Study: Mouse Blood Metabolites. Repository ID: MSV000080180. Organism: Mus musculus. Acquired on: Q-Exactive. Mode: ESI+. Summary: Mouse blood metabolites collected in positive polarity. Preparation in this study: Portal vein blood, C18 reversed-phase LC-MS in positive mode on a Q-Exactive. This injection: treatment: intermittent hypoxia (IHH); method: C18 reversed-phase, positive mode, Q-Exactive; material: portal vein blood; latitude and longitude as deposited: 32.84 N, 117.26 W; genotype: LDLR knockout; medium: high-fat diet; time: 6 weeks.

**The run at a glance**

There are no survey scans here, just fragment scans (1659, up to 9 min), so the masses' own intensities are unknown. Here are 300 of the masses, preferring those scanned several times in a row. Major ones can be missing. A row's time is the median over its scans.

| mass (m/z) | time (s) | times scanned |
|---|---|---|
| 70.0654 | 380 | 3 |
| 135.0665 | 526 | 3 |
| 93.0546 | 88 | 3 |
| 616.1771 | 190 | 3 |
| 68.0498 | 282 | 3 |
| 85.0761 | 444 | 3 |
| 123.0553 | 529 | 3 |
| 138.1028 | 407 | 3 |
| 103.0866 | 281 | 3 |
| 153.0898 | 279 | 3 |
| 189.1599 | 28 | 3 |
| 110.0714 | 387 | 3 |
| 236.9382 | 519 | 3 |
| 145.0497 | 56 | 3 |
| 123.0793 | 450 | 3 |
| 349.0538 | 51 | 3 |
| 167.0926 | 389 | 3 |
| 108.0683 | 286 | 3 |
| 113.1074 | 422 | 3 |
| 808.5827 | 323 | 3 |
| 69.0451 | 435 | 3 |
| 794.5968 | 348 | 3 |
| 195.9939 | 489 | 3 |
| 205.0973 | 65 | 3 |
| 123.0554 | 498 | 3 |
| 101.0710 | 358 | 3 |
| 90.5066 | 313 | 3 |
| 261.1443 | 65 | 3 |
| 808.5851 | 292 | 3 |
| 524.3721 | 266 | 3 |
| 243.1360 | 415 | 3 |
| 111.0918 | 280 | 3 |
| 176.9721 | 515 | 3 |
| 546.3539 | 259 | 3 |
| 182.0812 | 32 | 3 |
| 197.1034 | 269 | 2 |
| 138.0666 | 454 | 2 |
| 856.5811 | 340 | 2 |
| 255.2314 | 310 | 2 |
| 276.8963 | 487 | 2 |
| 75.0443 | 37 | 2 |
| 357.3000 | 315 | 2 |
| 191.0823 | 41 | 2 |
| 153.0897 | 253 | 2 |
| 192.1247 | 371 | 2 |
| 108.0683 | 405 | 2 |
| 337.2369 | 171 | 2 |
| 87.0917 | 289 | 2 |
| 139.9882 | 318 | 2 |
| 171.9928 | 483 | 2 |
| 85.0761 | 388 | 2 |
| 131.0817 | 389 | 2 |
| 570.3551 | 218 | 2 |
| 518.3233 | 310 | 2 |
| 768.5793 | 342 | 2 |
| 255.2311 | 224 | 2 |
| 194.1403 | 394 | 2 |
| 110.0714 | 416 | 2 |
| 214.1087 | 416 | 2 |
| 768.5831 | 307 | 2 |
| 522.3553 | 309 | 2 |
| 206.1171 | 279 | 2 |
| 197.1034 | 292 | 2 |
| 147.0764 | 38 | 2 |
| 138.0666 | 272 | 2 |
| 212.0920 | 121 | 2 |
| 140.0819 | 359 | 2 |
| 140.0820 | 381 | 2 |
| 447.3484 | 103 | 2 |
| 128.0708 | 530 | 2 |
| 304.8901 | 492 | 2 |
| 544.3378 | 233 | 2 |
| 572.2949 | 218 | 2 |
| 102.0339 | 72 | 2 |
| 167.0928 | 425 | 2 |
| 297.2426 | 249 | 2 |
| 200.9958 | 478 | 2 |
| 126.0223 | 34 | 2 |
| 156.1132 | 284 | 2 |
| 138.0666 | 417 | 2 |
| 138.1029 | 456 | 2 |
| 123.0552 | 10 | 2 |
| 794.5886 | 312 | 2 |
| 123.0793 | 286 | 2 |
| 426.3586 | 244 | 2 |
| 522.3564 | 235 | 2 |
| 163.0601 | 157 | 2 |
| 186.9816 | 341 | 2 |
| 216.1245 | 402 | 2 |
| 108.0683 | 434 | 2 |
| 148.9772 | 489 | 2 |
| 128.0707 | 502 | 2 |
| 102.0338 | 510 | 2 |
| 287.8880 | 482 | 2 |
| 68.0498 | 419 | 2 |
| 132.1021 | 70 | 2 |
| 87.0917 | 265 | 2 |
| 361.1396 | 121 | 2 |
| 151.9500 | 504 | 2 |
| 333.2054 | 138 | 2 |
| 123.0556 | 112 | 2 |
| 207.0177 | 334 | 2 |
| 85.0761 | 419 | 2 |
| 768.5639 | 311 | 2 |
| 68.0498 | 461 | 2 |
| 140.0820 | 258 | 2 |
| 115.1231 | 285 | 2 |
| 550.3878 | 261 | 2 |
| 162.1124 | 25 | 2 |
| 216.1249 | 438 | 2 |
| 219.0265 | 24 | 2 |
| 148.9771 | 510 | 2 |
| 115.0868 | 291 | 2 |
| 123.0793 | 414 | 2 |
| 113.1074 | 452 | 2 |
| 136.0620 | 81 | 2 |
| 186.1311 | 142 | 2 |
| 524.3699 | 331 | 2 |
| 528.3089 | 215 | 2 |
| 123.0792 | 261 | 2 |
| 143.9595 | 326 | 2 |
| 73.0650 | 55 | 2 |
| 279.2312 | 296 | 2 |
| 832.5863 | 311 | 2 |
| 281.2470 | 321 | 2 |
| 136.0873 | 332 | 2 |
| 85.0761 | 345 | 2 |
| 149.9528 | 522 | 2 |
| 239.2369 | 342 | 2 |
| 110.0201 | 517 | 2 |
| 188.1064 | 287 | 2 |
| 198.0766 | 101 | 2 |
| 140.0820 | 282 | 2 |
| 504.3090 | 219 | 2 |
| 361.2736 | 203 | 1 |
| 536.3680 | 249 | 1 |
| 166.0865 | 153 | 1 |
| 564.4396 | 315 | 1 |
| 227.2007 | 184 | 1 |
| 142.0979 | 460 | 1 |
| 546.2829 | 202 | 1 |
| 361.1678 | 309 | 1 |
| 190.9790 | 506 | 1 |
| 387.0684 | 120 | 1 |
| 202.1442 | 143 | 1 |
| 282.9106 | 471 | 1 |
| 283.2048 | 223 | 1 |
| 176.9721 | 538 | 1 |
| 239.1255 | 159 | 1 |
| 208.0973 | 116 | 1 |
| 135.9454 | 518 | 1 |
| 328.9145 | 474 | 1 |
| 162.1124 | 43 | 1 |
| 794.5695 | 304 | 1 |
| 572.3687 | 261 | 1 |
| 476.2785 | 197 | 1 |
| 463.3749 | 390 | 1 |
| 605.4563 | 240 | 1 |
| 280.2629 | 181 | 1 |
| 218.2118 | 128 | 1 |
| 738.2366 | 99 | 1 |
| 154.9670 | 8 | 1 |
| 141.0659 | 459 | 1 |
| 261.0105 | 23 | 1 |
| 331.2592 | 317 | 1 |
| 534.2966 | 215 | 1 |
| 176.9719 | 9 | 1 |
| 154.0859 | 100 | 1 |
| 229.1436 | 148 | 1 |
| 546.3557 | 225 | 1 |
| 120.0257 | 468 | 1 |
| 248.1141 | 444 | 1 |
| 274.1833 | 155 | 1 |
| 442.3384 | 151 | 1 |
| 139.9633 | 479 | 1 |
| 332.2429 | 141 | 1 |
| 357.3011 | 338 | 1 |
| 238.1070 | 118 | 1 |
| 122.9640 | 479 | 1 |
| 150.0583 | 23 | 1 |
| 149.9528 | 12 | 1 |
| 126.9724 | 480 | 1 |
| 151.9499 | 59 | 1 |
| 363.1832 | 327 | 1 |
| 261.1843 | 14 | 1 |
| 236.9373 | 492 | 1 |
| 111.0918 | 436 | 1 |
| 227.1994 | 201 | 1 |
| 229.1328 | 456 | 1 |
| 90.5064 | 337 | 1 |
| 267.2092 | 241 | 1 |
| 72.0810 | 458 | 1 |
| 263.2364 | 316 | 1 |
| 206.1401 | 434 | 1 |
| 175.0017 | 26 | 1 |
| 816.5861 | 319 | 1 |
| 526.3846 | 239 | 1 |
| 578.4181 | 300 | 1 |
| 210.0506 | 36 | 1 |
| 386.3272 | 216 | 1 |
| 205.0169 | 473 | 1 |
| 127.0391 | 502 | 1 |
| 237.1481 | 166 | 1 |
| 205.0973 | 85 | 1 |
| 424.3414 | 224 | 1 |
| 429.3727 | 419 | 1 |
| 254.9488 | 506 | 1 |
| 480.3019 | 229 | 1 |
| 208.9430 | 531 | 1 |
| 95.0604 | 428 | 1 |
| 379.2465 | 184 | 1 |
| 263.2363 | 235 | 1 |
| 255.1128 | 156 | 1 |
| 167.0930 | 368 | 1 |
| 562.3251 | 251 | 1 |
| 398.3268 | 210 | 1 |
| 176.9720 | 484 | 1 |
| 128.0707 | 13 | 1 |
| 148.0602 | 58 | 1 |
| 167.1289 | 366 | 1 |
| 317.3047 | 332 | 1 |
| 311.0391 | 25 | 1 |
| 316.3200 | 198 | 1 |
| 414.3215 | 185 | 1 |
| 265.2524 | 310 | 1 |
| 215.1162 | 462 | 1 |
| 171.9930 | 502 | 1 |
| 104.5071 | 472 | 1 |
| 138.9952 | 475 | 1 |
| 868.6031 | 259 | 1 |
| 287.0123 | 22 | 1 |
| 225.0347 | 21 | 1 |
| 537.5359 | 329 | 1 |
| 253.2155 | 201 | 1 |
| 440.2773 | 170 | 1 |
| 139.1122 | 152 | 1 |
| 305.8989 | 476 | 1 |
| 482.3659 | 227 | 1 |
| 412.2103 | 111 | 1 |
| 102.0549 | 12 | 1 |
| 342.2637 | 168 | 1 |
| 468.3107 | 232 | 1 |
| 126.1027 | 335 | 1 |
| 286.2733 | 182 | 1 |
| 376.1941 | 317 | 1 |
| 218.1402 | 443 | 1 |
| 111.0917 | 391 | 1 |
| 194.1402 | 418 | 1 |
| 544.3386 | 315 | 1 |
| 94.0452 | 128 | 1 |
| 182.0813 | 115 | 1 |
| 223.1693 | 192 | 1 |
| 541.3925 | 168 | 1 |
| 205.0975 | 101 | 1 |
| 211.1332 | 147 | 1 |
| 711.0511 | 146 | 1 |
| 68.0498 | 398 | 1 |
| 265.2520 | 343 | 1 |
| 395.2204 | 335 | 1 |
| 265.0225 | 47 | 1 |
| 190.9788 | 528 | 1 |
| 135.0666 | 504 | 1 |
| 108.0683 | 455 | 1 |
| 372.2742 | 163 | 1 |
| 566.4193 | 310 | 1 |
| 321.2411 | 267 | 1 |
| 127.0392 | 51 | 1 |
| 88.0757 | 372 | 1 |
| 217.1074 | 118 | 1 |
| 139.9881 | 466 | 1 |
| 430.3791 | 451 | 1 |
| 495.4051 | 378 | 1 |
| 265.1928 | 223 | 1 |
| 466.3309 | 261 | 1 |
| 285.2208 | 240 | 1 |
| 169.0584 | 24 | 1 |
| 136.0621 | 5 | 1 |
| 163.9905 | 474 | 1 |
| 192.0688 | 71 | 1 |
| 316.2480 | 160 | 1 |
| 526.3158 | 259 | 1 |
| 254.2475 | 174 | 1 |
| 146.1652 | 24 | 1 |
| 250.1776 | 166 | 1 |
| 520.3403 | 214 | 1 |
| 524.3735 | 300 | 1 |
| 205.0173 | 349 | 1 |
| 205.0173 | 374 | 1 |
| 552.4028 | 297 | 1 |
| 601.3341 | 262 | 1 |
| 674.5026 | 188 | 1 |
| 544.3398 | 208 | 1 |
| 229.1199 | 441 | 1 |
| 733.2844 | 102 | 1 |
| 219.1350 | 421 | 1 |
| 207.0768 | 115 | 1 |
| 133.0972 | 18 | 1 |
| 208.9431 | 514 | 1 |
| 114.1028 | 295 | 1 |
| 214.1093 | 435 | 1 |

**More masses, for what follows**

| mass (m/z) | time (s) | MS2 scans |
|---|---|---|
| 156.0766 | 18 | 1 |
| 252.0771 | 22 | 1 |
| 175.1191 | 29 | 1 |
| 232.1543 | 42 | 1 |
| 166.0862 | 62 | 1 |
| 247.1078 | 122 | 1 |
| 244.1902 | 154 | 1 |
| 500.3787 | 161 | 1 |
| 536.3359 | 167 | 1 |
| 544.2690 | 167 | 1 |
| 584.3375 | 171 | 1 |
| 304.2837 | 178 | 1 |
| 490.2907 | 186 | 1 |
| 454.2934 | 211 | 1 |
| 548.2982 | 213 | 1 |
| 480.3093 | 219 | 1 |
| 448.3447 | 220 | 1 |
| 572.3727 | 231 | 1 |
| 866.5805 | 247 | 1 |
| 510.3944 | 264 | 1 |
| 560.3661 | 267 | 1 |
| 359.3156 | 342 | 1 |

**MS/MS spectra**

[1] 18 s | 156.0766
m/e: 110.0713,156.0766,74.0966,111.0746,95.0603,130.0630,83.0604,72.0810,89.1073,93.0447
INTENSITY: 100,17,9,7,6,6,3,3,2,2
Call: [M+H]+ of C6H9N3O2: histidine, NC(Cc1c[nH]cn1)C(=O)O. Estimated probability 0.90.
Peak formulas, by exact mass: 95.0603 C5H7N2+ | 110.0713 C5H8N3+ histidine immonium | 156.0766 C6H10N3O2+ (precursor)
Chance of each structure for C6H9N3O2 [M+H]+: histidine, NC(Cc1c[nH]cn1)C(=O)O, p=0.90 | something else, p=0.10

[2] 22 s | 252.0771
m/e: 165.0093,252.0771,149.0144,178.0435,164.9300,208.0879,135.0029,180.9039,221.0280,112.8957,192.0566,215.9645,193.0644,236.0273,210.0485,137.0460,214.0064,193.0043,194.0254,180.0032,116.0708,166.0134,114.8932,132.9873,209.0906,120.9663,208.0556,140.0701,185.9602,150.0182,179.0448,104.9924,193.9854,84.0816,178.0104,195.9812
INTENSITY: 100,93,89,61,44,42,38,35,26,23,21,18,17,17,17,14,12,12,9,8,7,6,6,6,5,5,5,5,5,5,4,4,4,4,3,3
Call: Likely Ergothioneine, C[N+](C)(C)C(Cc1cnc([S-])[nH]1)C(=O)O (C9H15N3O2S, [M+Na]+). Estimated probability 0.72. Likely class: Carboxylic acids and derivatives. Another ion of the same compound would help confirm this.
Peak formulas, by exact mass: 116.0708 C5H10NO2+ | 140.0701 C7H10NO2+ | 149.0144 C5H6N2NaS+ | 165.0093 C5H6N2NaOS+ | 178.0435 C8H8N3S+ | 192.0566 C7H11N3NaS+ | 193.0043 C6H6N2NaO2S+ (*C(Cc1cnc([S-])[nH]1)C(=O)O) | 194.0254 C7H9NNaO2S+ | 208.0879 C8H15N3NaS+ | 252.0771 C9H15N3NaO2S+ (precursor)

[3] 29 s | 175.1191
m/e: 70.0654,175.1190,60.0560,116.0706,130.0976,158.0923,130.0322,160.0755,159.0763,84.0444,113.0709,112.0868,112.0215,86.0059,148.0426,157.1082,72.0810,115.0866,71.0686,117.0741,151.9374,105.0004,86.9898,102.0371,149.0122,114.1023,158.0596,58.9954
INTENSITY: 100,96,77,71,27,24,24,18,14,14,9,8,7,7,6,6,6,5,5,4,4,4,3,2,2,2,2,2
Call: Level 3: C6H14N4O2 | [M+H]+ | Arginine or isomer | N=C(N)NCCCC(N)C(=O)O.
Peak formulas, by exact mass: 70.0654 C4H8N+ | 72.0810 C4H10N+ | 112.0868 C5H10N3+ | 113.0709 C5H9N2O+ | 114.1023 C5H12N3+ | 115.0866 C5H11N2O+ | 116.0706 C5H10NO2+ | 130.0976 C5H12N3O+ | 157.1082 C6H13N4O+ | 158.0923 C6H12N3O2+ | 175.1190 C6H15N4O2+ (precursor)

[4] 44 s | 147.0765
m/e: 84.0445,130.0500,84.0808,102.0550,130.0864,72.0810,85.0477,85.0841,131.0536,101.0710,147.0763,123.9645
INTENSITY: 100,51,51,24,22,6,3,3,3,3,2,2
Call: [M+H]+ of C5H10N2O3: Glutamine, NC(=O)CCC(N)C(=O)O. Estimated probability 0.92.
Peak formulas, by exact mass: 72.0810 C4H10N+ | 84.0445 C4H6NO+ | 102.0550 C4H8NO2+ | 130.0500 C5H8NO3+ | 147.0763 C5H11N2O3+ (precursor)
Chance of each structure for C5H10N2O3 [M+H]+: Glutamine, NC(=O)CCC(N)C(=O)O, p=0.92 | something else, p=0.08

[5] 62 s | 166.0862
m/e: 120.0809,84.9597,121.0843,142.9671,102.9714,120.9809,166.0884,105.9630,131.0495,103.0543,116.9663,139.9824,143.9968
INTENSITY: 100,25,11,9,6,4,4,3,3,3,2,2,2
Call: Likely Phenylalanine, NC(Cc1ccccc1)C(=O)O (C9H11NO2, [M+H]+). Estimated probability 0.82.
Peak formulas, by exact mass: 120.0809 C8H10N+ phenylalanine immonium
Chance of each structure for C9H11NO2 [M+H]+: Phenylalanine, NC(Cc1ccccc1)C(=O)O, p=0.82 | something else, p=0.18

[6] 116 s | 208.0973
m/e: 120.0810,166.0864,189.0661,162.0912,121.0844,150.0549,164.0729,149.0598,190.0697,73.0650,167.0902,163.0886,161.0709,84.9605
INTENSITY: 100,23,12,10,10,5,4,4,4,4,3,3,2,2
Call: [M+H]+ of C11H13NO3. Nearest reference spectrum N-acetylphenylalanine, C(c1ccccc1)C(NC(C)=O)C(=O)O; the fit is partial, so an isomer is as likely.
Peak formulas, by exact mass: 120.0810 C8H10N+ | 149.0598 C9H9O2+ | 162.0912 C10H12NO+ | 166.0864 C9H12NO2+

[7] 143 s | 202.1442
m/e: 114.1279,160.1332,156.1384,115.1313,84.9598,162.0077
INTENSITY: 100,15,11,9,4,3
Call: Likely N-Acetylaminooctanoic acid, CCCCCCC(NC(C)=O)C(=O)O (C10H19NO3, [M+H]+). Estimated probability 0.73.
Peak formulas, by exact mass: 114.1279 C7H16N+ | 156.1384 C9H18NO+ | 160.1332 C8H18NO2+
Chance of each structure for C10H19NO3 [M+H]+: N-Acetylaminooctanoic acid, CCCCCCC(NC(C)=O)C(=O)O, p=0.73 | something else, p=0.27

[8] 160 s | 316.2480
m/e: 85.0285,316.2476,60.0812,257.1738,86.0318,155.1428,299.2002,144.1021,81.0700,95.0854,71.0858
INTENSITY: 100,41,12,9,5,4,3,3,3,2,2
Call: CAR 10:0, C17H33NO4, [M+H]+ (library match).
Peak formulas, by exact mass: 60.0812 C3H10N+ | 71.0858 C5H11+ | 81.0700 C6H9+ | 85.0285 C4H5O2+ | 95.0854 C7H11+ | 144.1021 C7H14NO2+ | 155.1428 C10H19O+ | 257.1738 C14H25O4+ | 316.2476 C17H34NO4+ (precursor)

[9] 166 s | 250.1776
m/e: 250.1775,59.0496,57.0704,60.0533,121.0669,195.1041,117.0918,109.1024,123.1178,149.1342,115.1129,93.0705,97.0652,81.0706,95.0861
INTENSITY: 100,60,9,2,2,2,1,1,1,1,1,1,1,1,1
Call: Tentatively 13-aminotridec-8-enoic acid, NCCCCC=CCCCCCCC(=O)O or a related isomer (C13H25NO2, [M+Na]+). Estimated probability 0.60. Likely class: Fatty Acyls. Another ion of the same compound would help confirm this.
Peak formulas, by exact mass: 57.0704 C4H9+ | 59.0496 C3H7O+ | 250.1775 C13H25NNaO2+ (precursor)

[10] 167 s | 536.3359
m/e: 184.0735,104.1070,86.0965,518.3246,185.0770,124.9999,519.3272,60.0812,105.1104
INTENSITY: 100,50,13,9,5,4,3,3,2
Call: Tentatively the lipid LPC 18:2;O (C26H50NO8P, [M+H]+). Estimated probability 0.95.
Peak formulas, by exact mass: 86.0965 C5H12N+ | 104.1070 C5H14NO+ | 124.9999 C2H6O4P+ | 184.0735 C5H15NO4P+ | 518.3246 C26H49NO7P+

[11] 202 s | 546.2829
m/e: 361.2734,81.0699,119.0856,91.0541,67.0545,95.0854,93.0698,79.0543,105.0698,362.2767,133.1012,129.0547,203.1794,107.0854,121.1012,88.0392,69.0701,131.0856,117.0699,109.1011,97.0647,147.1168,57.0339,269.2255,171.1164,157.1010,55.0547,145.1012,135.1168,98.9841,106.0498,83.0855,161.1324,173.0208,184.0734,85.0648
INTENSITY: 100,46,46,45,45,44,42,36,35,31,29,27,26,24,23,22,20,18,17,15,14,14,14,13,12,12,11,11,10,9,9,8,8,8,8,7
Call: Tentatively the lipid LPS 20:4 (C26H44NO9P, [M+H]+). Estimated probability 0.54.
Peak formulas, by exact mass: 55.0547 C4H7+ | 57.0339 C3H5O+ | 67.0545 C5H7+ | 69.0701 C5H9+ | 79.0543 C6H7+ | 81.0699 C6H9+ | 83.0855 C6H11+ | 85.0648 C5H9O+ | 88.0392 C3H6NO2+ | 91.0541 C7H7+ | 93.0698 C7H9+ | 95.0854 C7H11+ | 97.0647 C6H9O+ | 98.9841 H4O4P+ | 105.0698 C8H9+ | 106.0498 C3H8NO3+ | 107.0854 C8H11+ | 109.1011 C8H13+ | 117.0699 C9H9+ | 119.0856 C9H11+ | 121.1012 C9H13+ | 129.0547 C6H9O3+ | 131.0856 C10H11+ | 133.1012 C10H13+ | 135.1168 C10H15+ | 145.1012 C11H13+ | 147.1168 C11H15+ | 157.1010 C12H13+ | 161.1324 C12H17+ | 171.1164 C13H15+ | 173.0208 C3H10O6P+ | 184.0734 C5H15NO4P+ | 203.1794 C15H23+ | 269.2255 C20H29+ | 361.2734 C23H37O3+

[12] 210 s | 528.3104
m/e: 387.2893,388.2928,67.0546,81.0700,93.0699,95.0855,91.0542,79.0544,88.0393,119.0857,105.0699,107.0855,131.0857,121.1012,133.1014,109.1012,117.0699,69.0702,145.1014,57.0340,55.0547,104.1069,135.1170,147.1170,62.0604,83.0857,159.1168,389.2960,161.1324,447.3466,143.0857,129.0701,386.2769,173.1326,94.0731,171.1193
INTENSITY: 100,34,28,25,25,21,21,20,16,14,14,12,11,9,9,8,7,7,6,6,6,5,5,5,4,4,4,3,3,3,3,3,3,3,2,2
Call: LPE 22:5, C27H46NO7P, [M+H]+; lysophosphatidylethanolamine by its class-specific fragments. Double-bond position and branching are not determined.
Peak formulas, by exact mass: 55.0547 C4H7+ | 57.0340 C3H5O+ | 62.0604 C2H8NO+ | 67.0546 C5H7+ | 69.0702 C5H9+ | 79.0544 C6H7+ | 81.0700 C6H9+ | 88.0393 C3H6NO2+ | 91.0542 C7H7+ | 93.0699 C7H9+ | 95.0855 C7H11+ | 105.0699 C8H9+ | 107.0855 C8H11+ | 109.1012 C8H13+ | 117.0699 C9H9+ | 119.0857 C9H11+ | 121.1012 C9H13+ | 131.0857 C10H11+ | 133.1014 C10H13+ | 135.1170 C10H15+ | 145.1014 C11H13+ | 147.1170 C11H15+ | 387.2893 C25H39O3+

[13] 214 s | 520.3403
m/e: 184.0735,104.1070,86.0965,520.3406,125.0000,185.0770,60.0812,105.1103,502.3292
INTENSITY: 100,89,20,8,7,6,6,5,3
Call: LPC 18:2, C26H50NO7P, [M+H]+; lysophosphatidylcholine by its class-specific fragments. Double-bond position and branching are not determined.
Peak formulas, by exact mass: 60.0812 C3H10N+ | 86.0965 C5H12N+ | 104.1070 C5H14NO+ | 125.0000 C2H6O4P+ | 184.0735 C5H15NO4P+ | 520.3406 C26H51NO7P+ (precursor)

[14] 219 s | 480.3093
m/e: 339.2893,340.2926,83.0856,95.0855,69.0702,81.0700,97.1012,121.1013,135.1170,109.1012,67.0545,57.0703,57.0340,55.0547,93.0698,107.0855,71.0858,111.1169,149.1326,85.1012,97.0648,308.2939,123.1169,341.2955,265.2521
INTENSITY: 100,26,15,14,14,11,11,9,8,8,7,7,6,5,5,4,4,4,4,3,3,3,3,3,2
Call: Fragments are those of a lysophosphatidylethanolamine. Mass fits LPE 18:1, C23H46NO7P, as [M+H]+.
Peak formulas, by exact mass: 55.0547 C4H7+ | 57.0340 C3H5O+ | 57.0703 C4H9+ | 67.0545 C5H7+ | 69.0702 C5H9+ | 71.0858 C5H11+ | 81.0700 C6H9+ | 83.0856 C6H11+ | 93.0698 C7H9+ | 95.0855 C7H11+ | 97.1012 C7H13+ | 107.0855 C8H11+ | 109.1012 C8H13+ | 111.1169 C8H15+ | 121.1013 C9H13+ | 135.1170 C10H15+ | 339.2893 C21H39O3+

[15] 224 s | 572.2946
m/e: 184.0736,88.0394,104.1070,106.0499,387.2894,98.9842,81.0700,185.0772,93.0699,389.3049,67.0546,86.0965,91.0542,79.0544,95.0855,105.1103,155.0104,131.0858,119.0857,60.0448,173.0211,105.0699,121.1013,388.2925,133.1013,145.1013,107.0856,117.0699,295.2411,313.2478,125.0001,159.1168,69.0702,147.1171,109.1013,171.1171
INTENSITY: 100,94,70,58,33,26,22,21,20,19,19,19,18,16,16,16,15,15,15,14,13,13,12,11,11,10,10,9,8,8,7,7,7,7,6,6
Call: Likely the lipid LPS 22:5 (C28H46NO9P, [M+H]+). Estimated probability 0.71.
Peak formulas, by exact mass: 60.0448 C2H6NO+ | 67.0546 C5H7+ | 69.0702 C5H9+ | 79.0544 C6H7+ | 81.0700 C6H9+ | 86.0965 C5H12N+ | 88.0394 C3H6NO2+ | 91.0542 C7H7+ | 93.0699 C7H9+ | 95.0855 C7H11+ | 98.9842 H4O4P+ | 104.1070 C5H14NO+ | 105.0699 C8H9+ | 106.0499 C3H8NO3+ | 107.0856 C8H11+ | 109.1013 C8H13+ | 117.0699 C9H9+ | 119.0857 C9H11+ | 121.1013 C9H13+ | 125.0001 C2H6O4P+ | 131.0858 C10H11+ | 133.1013 C10H13+ | 145.1013 C11H13+ | 147.1171 C11H15+ | 155.0104 C3H8O5P+ | 159.1168 C12H15+ | 171.1171 C13H15+ | 173.0211 C3H10O6P+ | 184.0736 C5H15NO4P+ | 387.2894 C25H39O3+ | 389.3049 C25H41O3+

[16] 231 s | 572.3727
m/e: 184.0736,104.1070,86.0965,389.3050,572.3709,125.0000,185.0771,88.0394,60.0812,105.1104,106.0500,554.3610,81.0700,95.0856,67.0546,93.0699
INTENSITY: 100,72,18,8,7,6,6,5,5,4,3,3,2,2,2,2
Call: Fragments are those of a lysophosphatidylcholine. Mass fits LPC 22:4, C30H54NO7P, as [M+H]+.
Peak formulas, by exact mass: 60.0812 C3H10N+ | 86.0965 C5H12N+ | 88.0394 C3H6NO2+ | 104.1070 C5H14NO+ | 125.0000 C2H6O4P+ | 184.0736 C5H15NO4P+ | 389.3050 C25H41O3+ | 572.3709 C30H55NO7P+ (precursor)

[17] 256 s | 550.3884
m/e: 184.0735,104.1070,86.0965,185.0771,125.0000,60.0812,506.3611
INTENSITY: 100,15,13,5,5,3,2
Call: Lipid: LPC 20:1 (C28H56NO7P, [M+H]+).
Peak formulas, by exact mass: 86.0965 C5H12N+ | 104.1070 C5H14NO+ | 125.0000 C2H6O4P+ | 184.0735 C5H15NO4P+

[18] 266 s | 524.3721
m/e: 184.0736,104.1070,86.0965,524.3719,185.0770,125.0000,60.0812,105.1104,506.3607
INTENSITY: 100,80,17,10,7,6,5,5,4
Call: [M+H]+ of LPC 18:0, C26H54NO7P (rule-based lipid annotation). The spectrum gives chain length, not branching or attachment site.
Peak formulas, by exact mass: 60.0812 C3H10N+ | 86.0965 C5H12N+ | 104.1070 C5H14NO+ | 125.0000 C2H6O4P+ | 184.0736 C5H15NO4P+ | 524.3719 C26H55NO7P+ (precursor)

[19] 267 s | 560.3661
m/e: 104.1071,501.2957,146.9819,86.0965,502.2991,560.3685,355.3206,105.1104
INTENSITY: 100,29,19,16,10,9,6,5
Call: Tentatively the lipid LPC 19:0 (C27H56NO7P, [M+Na]+). Estimated probability 0.50.
Peak formulas, by exact mass: 86.0965 C5H12N+ | 104.1071 C5H14NO+ | 146.9819 C2H5NaO4P+ | 355.3206 C22H43O3+ | 501.2957 C24H47NaO7P+ | 560.3685 C27H56NNaO7P+ (precursor)

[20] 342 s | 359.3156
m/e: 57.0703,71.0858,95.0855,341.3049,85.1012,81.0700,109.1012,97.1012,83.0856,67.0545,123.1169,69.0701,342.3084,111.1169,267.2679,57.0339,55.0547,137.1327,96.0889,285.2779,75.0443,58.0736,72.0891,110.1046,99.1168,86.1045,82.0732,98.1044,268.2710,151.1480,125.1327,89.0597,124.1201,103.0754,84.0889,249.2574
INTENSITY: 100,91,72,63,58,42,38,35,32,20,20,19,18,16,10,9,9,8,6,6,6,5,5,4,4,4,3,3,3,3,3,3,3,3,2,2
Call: Lipid MG 18:0 (C21H42O4, [M+H]+), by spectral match. The spectrum gives chain length, not branching or attachment site.
Peak formulas, by exact mass: 55.0547 C4H7+ | 57.0339 C3H5O+ | 57.0703 C4H9+ | 67.0545 C5H7+ | 69.0701 C5H9+ | 71.0858 C5H11+ | 75.0443 C3H7O2+ | 81.0700 C6H9+ | 83.0856 C6H11+ | 85.1012 C6H13+ | 95.0855 C7H11+ | 97.1012 C7H13+ | 99.1168 C7H15+ | 103.0754 C5H11O2+ | 109.1012 C8H13+ | 111.1169 C8H15+ | 123.1169 C9H15+ | 125.1327 C9H17+ | 137.1327 C10H17+ | 151.1480 C11H19+ | 249.2574 C18H33+ | 267.2679 C18H35O+ | 285.2779 C18H37O2+ | 341.3049 C21H41O3+

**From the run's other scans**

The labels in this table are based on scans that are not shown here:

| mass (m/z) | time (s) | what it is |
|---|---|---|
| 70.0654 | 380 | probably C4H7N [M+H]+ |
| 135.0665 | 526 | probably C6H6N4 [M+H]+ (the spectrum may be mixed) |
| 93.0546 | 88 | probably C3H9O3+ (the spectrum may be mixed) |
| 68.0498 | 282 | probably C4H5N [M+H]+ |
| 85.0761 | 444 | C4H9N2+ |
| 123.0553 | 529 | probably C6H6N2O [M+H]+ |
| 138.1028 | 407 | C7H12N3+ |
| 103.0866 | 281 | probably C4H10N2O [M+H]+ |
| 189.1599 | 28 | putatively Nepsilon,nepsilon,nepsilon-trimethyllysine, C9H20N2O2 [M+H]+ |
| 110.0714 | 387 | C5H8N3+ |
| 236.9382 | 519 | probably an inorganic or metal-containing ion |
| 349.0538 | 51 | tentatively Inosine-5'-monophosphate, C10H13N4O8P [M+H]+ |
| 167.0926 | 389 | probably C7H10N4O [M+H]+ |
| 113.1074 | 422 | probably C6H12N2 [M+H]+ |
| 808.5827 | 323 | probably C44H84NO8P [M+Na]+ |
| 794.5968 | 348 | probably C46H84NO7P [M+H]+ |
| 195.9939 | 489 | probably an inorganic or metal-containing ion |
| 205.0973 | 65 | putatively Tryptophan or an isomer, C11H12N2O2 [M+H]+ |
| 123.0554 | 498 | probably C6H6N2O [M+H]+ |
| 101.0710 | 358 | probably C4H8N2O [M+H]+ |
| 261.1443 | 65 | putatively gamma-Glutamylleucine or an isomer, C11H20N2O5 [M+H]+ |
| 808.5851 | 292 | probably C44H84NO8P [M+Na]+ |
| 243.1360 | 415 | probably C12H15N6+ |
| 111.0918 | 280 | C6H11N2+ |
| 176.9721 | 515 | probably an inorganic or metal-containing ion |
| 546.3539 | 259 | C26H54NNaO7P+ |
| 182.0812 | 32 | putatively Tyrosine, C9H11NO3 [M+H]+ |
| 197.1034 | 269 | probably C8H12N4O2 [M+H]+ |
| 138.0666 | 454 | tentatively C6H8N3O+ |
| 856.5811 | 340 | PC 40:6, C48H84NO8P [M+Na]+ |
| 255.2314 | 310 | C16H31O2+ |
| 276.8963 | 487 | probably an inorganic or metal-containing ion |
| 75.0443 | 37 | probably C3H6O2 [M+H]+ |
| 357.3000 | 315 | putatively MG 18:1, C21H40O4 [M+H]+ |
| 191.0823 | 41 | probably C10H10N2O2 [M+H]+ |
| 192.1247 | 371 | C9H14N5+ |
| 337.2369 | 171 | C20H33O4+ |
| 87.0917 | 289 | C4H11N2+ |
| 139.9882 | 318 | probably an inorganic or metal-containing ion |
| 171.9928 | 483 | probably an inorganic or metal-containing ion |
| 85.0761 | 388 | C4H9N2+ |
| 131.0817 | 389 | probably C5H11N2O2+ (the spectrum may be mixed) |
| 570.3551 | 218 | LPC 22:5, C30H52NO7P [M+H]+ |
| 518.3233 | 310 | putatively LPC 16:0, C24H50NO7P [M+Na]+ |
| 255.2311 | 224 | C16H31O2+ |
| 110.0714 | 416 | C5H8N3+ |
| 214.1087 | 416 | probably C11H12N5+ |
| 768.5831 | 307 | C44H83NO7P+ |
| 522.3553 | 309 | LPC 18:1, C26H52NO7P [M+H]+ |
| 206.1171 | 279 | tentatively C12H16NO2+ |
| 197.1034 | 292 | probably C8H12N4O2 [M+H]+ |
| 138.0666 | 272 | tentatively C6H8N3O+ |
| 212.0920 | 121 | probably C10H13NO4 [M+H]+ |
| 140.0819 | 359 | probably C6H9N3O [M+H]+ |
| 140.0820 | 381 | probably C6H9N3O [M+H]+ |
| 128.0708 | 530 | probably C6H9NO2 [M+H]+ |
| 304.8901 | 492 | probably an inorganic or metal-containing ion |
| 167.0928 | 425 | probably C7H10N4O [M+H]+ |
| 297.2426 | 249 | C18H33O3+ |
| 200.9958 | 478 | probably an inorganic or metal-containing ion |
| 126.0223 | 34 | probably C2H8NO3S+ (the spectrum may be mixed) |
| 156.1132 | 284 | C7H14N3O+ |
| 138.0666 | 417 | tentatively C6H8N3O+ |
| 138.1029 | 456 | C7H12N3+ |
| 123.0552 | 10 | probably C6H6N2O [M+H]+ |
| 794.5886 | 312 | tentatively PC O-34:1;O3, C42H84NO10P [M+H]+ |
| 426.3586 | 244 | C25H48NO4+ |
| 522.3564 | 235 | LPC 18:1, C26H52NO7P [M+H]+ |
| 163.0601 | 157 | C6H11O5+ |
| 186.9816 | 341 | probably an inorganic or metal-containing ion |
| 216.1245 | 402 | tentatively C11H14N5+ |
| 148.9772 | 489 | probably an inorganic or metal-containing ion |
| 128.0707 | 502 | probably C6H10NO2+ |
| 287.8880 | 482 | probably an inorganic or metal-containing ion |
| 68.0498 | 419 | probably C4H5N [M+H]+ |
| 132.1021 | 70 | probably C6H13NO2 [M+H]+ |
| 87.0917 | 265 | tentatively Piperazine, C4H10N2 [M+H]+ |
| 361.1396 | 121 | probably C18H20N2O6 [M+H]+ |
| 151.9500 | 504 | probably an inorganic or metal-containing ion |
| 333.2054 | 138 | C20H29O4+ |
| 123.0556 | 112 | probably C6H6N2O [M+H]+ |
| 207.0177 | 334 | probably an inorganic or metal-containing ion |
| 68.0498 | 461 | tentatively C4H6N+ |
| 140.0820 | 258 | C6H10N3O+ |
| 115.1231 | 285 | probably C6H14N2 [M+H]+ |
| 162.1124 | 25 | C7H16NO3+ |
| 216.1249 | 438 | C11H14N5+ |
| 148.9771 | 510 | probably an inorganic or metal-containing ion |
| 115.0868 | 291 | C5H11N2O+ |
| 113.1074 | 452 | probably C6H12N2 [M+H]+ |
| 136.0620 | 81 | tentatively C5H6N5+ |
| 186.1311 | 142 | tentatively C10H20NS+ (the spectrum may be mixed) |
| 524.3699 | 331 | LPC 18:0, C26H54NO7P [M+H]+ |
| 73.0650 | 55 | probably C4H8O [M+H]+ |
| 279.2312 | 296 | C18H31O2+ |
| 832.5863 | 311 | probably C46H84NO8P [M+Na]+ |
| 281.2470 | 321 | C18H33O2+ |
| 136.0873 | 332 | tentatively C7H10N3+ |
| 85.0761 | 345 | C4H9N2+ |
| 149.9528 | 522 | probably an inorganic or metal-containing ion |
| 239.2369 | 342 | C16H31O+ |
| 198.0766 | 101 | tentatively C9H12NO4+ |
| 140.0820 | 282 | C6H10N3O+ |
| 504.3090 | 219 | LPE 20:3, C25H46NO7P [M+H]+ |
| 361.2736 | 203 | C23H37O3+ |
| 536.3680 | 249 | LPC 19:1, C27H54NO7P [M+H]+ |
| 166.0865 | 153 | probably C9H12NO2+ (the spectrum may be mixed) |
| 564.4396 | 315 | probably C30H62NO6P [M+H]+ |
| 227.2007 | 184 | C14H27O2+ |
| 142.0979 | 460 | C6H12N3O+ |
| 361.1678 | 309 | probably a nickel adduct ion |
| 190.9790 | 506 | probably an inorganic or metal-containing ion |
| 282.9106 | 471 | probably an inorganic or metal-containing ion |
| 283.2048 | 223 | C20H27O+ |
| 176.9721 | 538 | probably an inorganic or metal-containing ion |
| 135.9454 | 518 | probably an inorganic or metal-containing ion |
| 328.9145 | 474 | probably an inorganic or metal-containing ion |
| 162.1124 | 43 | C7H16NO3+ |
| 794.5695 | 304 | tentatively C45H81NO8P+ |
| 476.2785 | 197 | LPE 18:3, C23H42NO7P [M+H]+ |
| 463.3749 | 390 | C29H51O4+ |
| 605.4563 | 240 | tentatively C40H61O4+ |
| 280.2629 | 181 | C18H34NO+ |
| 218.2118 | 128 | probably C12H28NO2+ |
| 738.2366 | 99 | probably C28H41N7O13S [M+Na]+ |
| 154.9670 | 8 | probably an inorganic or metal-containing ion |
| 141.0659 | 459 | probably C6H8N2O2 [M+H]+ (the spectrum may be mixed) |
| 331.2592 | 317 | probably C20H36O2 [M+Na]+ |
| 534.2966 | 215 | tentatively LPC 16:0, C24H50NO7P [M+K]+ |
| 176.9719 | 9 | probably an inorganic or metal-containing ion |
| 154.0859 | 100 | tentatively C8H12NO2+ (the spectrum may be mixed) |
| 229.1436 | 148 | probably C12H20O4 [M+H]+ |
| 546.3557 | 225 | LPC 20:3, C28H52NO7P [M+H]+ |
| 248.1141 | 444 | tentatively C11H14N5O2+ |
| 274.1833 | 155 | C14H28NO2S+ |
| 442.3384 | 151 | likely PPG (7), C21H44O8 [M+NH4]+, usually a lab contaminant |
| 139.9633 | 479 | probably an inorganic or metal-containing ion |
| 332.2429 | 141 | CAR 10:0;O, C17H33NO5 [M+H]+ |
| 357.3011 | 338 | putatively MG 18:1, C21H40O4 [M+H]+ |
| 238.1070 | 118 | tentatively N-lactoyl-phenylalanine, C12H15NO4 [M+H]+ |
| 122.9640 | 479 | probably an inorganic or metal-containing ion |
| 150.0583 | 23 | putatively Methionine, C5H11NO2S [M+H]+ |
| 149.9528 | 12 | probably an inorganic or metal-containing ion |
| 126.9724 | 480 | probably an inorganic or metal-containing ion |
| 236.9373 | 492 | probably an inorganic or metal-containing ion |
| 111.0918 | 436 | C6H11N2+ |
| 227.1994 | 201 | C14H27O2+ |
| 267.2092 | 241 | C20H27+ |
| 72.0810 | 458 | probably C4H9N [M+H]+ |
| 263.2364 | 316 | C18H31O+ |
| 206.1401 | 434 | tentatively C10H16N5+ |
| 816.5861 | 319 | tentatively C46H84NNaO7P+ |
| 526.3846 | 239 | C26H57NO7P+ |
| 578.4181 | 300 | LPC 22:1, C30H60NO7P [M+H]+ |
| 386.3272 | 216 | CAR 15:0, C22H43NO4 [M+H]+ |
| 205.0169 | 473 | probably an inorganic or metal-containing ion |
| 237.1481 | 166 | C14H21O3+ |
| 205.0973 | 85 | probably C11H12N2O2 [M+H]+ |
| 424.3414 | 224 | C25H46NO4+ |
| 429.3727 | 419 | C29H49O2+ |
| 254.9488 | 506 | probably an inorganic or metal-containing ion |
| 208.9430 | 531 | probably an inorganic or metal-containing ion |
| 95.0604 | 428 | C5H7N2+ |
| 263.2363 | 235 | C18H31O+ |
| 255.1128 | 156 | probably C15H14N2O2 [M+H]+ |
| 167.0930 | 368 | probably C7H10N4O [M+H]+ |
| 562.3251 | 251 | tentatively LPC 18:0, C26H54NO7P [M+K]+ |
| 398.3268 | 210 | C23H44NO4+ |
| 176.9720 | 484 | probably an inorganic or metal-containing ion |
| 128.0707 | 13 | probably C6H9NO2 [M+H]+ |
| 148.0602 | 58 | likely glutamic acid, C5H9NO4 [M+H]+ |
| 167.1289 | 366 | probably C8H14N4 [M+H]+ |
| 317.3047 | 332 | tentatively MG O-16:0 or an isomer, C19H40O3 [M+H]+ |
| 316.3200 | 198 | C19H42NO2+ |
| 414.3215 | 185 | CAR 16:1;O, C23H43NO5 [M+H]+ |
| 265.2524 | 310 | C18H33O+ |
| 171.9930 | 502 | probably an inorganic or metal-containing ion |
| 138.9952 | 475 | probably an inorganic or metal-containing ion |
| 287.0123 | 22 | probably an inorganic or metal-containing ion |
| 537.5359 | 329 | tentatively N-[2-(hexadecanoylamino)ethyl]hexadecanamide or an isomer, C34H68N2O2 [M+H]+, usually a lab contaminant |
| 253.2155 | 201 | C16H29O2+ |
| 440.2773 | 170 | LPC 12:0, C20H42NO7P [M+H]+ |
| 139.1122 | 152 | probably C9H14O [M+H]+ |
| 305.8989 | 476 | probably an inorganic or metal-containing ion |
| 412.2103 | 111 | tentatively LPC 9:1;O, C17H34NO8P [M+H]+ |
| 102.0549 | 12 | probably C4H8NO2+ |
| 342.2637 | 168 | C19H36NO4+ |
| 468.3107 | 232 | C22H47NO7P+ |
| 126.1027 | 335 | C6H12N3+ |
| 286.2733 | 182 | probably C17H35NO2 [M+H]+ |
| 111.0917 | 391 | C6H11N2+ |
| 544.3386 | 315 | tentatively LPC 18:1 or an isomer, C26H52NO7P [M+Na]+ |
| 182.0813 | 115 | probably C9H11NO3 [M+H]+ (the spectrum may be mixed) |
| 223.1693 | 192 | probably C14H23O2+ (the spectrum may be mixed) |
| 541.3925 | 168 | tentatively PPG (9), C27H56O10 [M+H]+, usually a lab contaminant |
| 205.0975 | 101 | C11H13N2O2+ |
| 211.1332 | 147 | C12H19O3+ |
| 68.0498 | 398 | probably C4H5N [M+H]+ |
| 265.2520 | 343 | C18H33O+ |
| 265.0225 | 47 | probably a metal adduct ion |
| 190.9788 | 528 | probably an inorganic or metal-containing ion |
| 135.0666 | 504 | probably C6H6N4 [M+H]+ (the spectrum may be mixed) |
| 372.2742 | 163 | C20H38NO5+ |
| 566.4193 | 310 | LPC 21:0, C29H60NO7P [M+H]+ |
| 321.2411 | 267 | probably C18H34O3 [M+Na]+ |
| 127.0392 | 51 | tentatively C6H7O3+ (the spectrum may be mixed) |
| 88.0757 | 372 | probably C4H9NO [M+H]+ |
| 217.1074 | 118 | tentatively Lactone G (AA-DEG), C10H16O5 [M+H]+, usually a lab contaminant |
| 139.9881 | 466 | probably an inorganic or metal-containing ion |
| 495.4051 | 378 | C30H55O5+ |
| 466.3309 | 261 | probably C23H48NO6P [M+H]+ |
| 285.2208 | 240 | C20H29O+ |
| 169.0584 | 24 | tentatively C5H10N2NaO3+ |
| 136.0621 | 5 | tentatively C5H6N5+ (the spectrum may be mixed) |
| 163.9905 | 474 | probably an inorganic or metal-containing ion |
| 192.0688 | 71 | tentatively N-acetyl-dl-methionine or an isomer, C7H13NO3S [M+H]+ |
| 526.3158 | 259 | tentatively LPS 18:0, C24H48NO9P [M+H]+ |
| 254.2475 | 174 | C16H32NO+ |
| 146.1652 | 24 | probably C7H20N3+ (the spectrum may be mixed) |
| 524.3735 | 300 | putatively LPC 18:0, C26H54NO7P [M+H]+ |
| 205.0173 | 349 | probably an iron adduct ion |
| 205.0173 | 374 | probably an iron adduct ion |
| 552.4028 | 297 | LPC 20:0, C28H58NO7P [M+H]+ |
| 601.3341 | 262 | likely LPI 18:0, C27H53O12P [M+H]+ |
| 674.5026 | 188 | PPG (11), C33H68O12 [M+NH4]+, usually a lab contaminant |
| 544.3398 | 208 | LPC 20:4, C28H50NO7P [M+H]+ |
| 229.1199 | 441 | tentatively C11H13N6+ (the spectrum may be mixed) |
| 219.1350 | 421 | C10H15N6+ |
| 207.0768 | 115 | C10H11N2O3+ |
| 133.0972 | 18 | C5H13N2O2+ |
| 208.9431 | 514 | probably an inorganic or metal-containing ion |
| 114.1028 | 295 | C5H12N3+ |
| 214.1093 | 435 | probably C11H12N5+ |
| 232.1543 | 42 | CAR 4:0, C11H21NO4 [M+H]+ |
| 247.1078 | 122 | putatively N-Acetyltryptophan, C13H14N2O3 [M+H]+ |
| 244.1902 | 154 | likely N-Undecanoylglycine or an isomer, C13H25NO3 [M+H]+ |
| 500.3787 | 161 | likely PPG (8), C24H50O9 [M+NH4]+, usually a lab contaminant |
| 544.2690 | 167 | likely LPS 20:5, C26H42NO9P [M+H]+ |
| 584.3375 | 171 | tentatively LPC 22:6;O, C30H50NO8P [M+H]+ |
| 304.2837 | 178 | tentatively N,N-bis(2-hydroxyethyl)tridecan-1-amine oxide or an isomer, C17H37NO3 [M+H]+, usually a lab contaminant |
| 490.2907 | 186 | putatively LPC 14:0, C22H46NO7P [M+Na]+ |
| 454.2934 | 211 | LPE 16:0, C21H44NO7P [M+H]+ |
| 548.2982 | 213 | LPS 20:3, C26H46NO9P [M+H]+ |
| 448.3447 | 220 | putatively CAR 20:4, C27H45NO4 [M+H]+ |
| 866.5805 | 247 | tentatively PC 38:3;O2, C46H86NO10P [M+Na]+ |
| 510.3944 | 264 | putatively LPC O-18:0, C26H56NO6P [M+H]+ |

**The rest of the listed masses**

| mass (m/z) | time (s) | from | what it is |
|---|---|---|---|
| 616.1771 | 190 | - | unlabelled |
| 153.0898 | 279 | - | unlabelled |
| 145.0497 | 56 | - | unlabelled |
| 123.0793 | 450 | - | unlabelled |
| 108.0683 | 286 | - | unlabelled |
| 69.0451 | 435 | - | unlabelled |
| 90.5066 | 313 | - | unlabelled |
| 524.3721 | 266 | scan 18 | LPC 18:0, C26H54NO7P [M+H]+ |
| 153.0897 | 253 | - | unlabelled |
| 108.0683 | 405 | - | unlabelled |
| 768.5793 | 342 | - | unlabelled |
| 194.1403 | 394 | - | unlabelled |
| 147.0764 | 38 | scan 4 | Glutamine, C5H10N2O3 [M+H]+ |
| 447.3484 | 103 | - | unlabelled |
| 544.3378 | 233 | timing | probably [M+Na]+ of the molecule that gives 522.3564 (LPC 18:1) |
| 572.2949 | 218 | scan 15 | likely LPS 22:5, C28H46NO9P [M+H]+ |
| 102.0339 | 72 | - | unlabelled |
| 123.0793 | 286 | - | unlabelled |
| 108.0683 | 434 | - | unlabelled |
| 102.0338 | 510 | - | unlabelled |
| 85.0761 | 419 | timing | probably [M+NH4]+ of the molecule that gives 68.0498 (C4H5N) |
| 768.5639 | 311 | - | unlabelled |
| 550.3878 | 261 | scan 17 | LPC 20:1, C28H56NO7P [M+H]+ |
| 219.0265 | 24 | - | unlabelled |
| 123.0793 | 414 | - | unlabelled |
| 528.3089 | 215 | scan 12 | LPE 22:5, C27H46NO7P [M+H]+ |
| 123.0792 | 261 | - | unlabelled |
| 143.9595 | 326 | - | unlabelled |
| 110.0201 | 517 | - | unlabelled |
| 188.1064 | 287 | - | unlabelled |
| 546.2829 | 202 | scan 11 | tentatively LPS 20:4, C26H44NO9P [M+H]+ |
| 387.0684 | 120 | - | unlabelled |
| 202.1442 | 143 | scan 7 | likely N-Acetylaminooctanoic acid, C10H19NO3 [M+H]+ |
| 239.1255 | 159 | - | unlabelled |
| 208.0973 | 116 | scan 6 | tentatively N-acetylphenylalanine or an isomer, C11H13NO3 [M+H]+ |
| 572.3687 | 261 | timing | probably [M+Na]+ of the molecule that gives 550.3878 (LPC 20:1) |
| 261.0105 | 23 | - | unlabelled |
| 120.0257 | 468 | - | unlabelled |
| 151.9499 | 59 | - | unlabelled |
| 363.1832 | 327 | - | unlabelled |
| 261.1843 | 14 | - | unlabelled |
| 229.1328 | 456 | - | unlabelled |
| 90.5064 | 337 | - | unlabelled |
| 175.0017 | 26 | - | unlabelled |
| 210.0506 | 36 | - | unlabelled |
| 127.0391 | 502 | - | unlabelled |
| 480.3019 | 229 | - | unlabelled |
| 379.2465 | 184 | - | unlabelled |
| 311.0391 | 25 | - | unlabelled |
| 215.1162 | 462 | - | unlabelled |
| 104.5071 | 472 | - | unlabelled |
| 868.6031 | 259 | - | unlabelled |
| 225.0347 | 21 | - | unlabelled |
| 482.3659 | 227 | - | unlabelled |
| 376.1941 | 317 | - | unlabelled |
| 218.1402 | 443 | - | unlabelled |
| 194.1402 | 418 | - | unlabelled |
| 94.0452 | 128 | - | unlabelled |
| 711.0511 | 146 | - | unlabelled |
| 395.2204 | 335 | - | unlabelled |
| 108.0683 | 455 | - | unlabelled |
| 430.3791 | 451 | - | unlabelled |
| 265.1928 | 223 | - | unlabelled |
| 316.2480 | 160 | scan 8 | putatively CAR 10:0, C17H33NO4 [M+H]+ |
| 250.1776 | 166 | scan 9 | tentatively 13-aminotridec-8-enoic acid or an isomer, C13H25NO2 [M+Na]+ |
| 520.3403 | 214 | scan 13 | LPC 18:2, C26H50NO7P [M+H]+ |
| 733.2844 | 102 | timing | probably [M+NH4]+ of the molecule that gives 738.2366 (C28H41N7O13S) |
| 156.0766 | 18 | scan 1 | histidine, C6H9N3O2 [M+H]+ |
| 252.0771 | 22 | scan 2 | likely Ergothioneine, C9H15N3O2S [M+Na]+ |
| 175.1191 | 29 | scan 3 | tentatively Arginine or an isomer, C6H14N4O2 [M+H]+ |
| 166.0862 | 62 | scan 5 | likely Phenylalanine, C9H11NO2 [M+H]+ |
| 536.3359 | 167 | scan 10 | tentatively LPC 18:2;O, C26H50NO8P [M+H]+ |
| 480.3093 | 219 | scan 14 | LPE 18:1, C23H46NO7P [M+H]+ |
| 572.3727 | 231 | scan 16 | LPC 22:4, C30H54NO7P [M+H]+ |
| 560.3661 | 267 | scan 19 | tentatively LPC 19:0, C27H56NO7P [M+Na]+ |
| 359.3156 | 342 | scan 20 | putatively MG 18:0, C21H42O4 [M+H]+ |

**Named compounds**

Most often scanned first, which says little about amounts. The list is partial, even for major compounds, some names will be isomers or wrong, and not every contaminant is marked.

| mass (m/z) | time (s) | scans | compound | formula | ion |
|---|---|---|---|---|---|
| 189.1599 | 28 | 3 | putatively Nepsilon,nepsilon,nepsilon-trimethyllysine | C9H20N2O2 | [M+H]+ |
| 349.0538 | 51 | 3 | tentatively Inosine-5'-monophosphate | C10H13N4O8P | [M+H]+ |
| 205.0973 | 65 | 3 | putatively Tryptophan or an isomer | C11H12N2O2 | [M+H]+ |
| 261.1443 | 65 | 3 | putatively gamma-Glutamylleucine or an isomer | C11H20N2O5 | [M+H]+ |
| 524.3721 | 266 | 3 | LPC 18:0 | C26H54NO7P | [M+H]+ |
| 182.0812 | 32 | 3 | putatively Tyrosine | C9H11NO3 | [M+H]+ |
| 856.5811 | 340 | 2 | PC 40:6 | C48H84NO8P | [M+Na]+ |
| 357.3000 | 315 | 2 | putatively MG 18:1 | C21H40O4 | [M+H]+ |
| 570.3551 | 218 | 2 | LPC 22:5 | C30H52NO7P | [M+H]+ |
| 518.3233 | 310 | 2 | putatively LPC 16:0 | C24H50NO7P | [M+Na]+ |
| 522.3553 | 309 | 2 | LPC 18:1 | C26H52NO7P | [M+H]+ |
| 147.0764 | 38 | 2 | Glutamine | C5H10N2O3 | [M+H]+ |
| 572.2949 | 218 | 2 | likely LPS 22:5 | C28H46NO9P | [M+H]+ |
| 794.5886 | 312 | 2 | tentatively PC O-34:1;O3 | C42H84NO10P | [M+H]+ |
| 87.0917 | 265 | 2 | tentatively Piperazine | C4H10N2 | [M+H]+ |
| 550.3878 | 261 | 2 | LPC 20:1 | C28H56NO7P | [M+H]+ |
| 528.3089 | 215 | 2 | LPE 22:5 | C27H46NO7P | [M+H]+ |
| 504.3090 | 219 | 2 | LPE 20:3 | C25H46NO7P | [M+H]+ |
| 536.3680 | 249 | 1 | LPC 19:1 | C27H54NO7P | [M+H]+ |
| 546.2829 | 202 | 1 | tentatively LPS 20:4 | C26H44NO9P | [M+H]+ |
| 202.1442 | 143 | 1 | likely N-Acetylaminooctanoic acid | C10H19NO3 | [M+H]+ |
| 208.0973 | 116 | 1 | tentatively N-acetylphenylalanine or an isomer | C11H13NO3 | [M+H]+ |
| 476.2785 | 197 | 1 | LPE 18:3 | C23H42NO7P | [M+H]+ |
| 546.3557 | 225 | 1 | LPC 20:3 | C28H52NO7P | [M+H]+ |
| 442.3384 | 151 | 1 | likely PPG (7), usually a lab contaminant | C21H44O8 | [M+NH4]+ |
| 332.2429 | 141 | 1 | CAR 10:0;O | C17H33NO5 | [M+H]+ |
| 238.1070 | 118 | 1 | tentatively N-lactoyl-phenylalanine | C12H15NO4 | [M+H]+ |
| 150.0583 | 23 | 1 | putatively Methionine | C5H11NO2S | [M+H]+ |
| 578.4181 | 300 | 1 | LPC 22:1 | C30H60NO7P | [M+H]+ |
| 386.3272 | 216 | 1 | CAR 15:0 | C22H43NO4 | [M+H]+ |
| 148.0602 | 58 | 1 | likely glutamic acid | C5H9NO4 | [M+H]+ |
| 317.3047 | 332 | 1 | tentatively MG O-16:0 or an isomer | C19H40O3 | [M+H]+ |
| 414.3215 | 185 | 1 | CAR 16:1;O | C23H43NO5 | [M+H]+ |
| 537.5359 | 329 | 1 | tentatively N-[2-(hexadecanoylamino)ethyl]hexadecanamide or an isomer, usually a lab contaminant | C34H68N2O2 | [M+H]+ |
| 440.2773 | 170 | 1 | LPC 12:0 | C20H42NO7P | [M+H]+ |
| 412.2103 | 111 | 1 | tentatively LPC 9:1;O | C17H34NO8P | [M+H]+ |
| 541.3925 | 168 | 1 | tentatively PPG (9), usually a lab contaminant | C27H56O10 | [M+H]+ |
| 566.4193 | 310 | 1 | LPC 21:0 | C29H60NO7P | [M+H]+ |
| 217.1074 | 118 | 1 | tentatively Lactone G (AA-DEG), usually a lab contaminant | C10H16O5 | [M+H]+ |
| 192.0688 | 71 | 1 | tentatively N-acetyl-dl-methionine or an isomer | C7H13NO3S | [M+H]+ |
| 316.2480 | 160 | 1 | putatively CAR 10:0 | C17H33NO4 | [M+H]+ |
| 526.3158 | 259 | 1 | tentatively LPS 18:0 | C24H48NO9P | [M+H]+ |
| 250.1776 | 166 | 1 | tentatively 13-aminotridec-8-enoic acid or an isomer | C13H25NO2 | [M+Na]+ |
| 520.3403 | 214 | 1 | LPC 18:2 | C26H50NO7P | [M+H]+ |
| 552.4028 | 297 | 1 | LPC 20:0 | C28H58NO7P | [M+H]+ |
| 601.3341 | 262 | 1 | likely LPI 18:0 | C27H53O12P | [M+H]+ |
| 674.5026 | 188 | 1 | PPG (11), usually a lab contaminant | C33H68O12 | [M+NH4]+ |
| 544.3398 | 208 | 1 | LPC 20:4 | C28H50NO7P | [M+H]+ |
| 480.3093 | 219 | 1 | LPE 18:1 | C23H46NO7P | [M+H]+ |
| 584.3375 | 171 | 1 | tentatively LPC 22:6;O | C30H50NO8P | [M+H]+ |
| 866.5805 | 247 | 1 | tentatively PC 38:3;O2 | C46H86NO10P | [M+Na]+ |
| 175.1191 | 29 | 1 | tentatively Arginine or an isomer | C6H14N4O2 | [M+H]+ |
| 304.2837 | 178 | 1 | tentatively N,N-bis(2-hydroxyethyl)tridecan-1-amine oxide or an isomer, usually a lab contaminant | C17H37NO3 | [M+H]+ |
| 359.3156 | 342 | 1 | putatively MG 18:0 | C21H42O4 | [M+H]+ |
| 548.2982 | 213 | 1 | LPS 20:3 | C26H46NO9P | [M+H]+ |
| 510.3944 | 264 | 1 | putatively LPC O-18:0 | C26H56NO6P | [M+H]+ |
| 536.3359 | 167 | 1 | tentatively LPC 18:2;O | C26H50NO8P | [M+H]+ |
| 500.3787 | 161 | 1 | likely PPG (8), usually a lab contaminant | C24H50O9 | [M+NH4]+ |
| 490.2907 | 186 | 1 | putatively LPC 14:0 | C22H46NO7P | [M+Na]+ |
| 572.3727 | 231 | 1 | LPC 22:4 | C30H54NO7P | [M+H]+ |
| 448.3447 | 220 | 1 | putatively CAR 20:4 | C27H45NO4 | [M+H]+ |
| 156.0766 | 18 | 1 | histidine | C6H9N3O2 | [M+H]+ |
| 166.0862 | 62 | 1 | likely Phenylalanine | C9H11NO2 | [M+H]+ |
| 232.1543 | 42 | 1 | CAR 4:0 | C11H21NO4 | [M+H]+ |
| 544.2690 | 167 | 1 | likely LPS 20:5 | C26H42NO9P | [M+H]+ |
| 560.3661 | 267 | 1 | tentatively LPC 19:0 | C27H56NO7P | [M+Na]+ |
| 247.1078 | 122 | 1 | putatively N-Acetyltryptophan | C13H14N2O3 | [M+H]+ |
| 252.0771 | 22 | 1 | likely Ergothioneine | C9H15N3O2S | [M+Na]+ |
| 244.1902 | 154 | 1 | likely N-Undecanoylglycine or an isomer | C13H25NO3 | [M+H]+ |
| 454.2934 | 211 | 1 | LPE 16:0 | C21H44NO7P | [M+H]+ |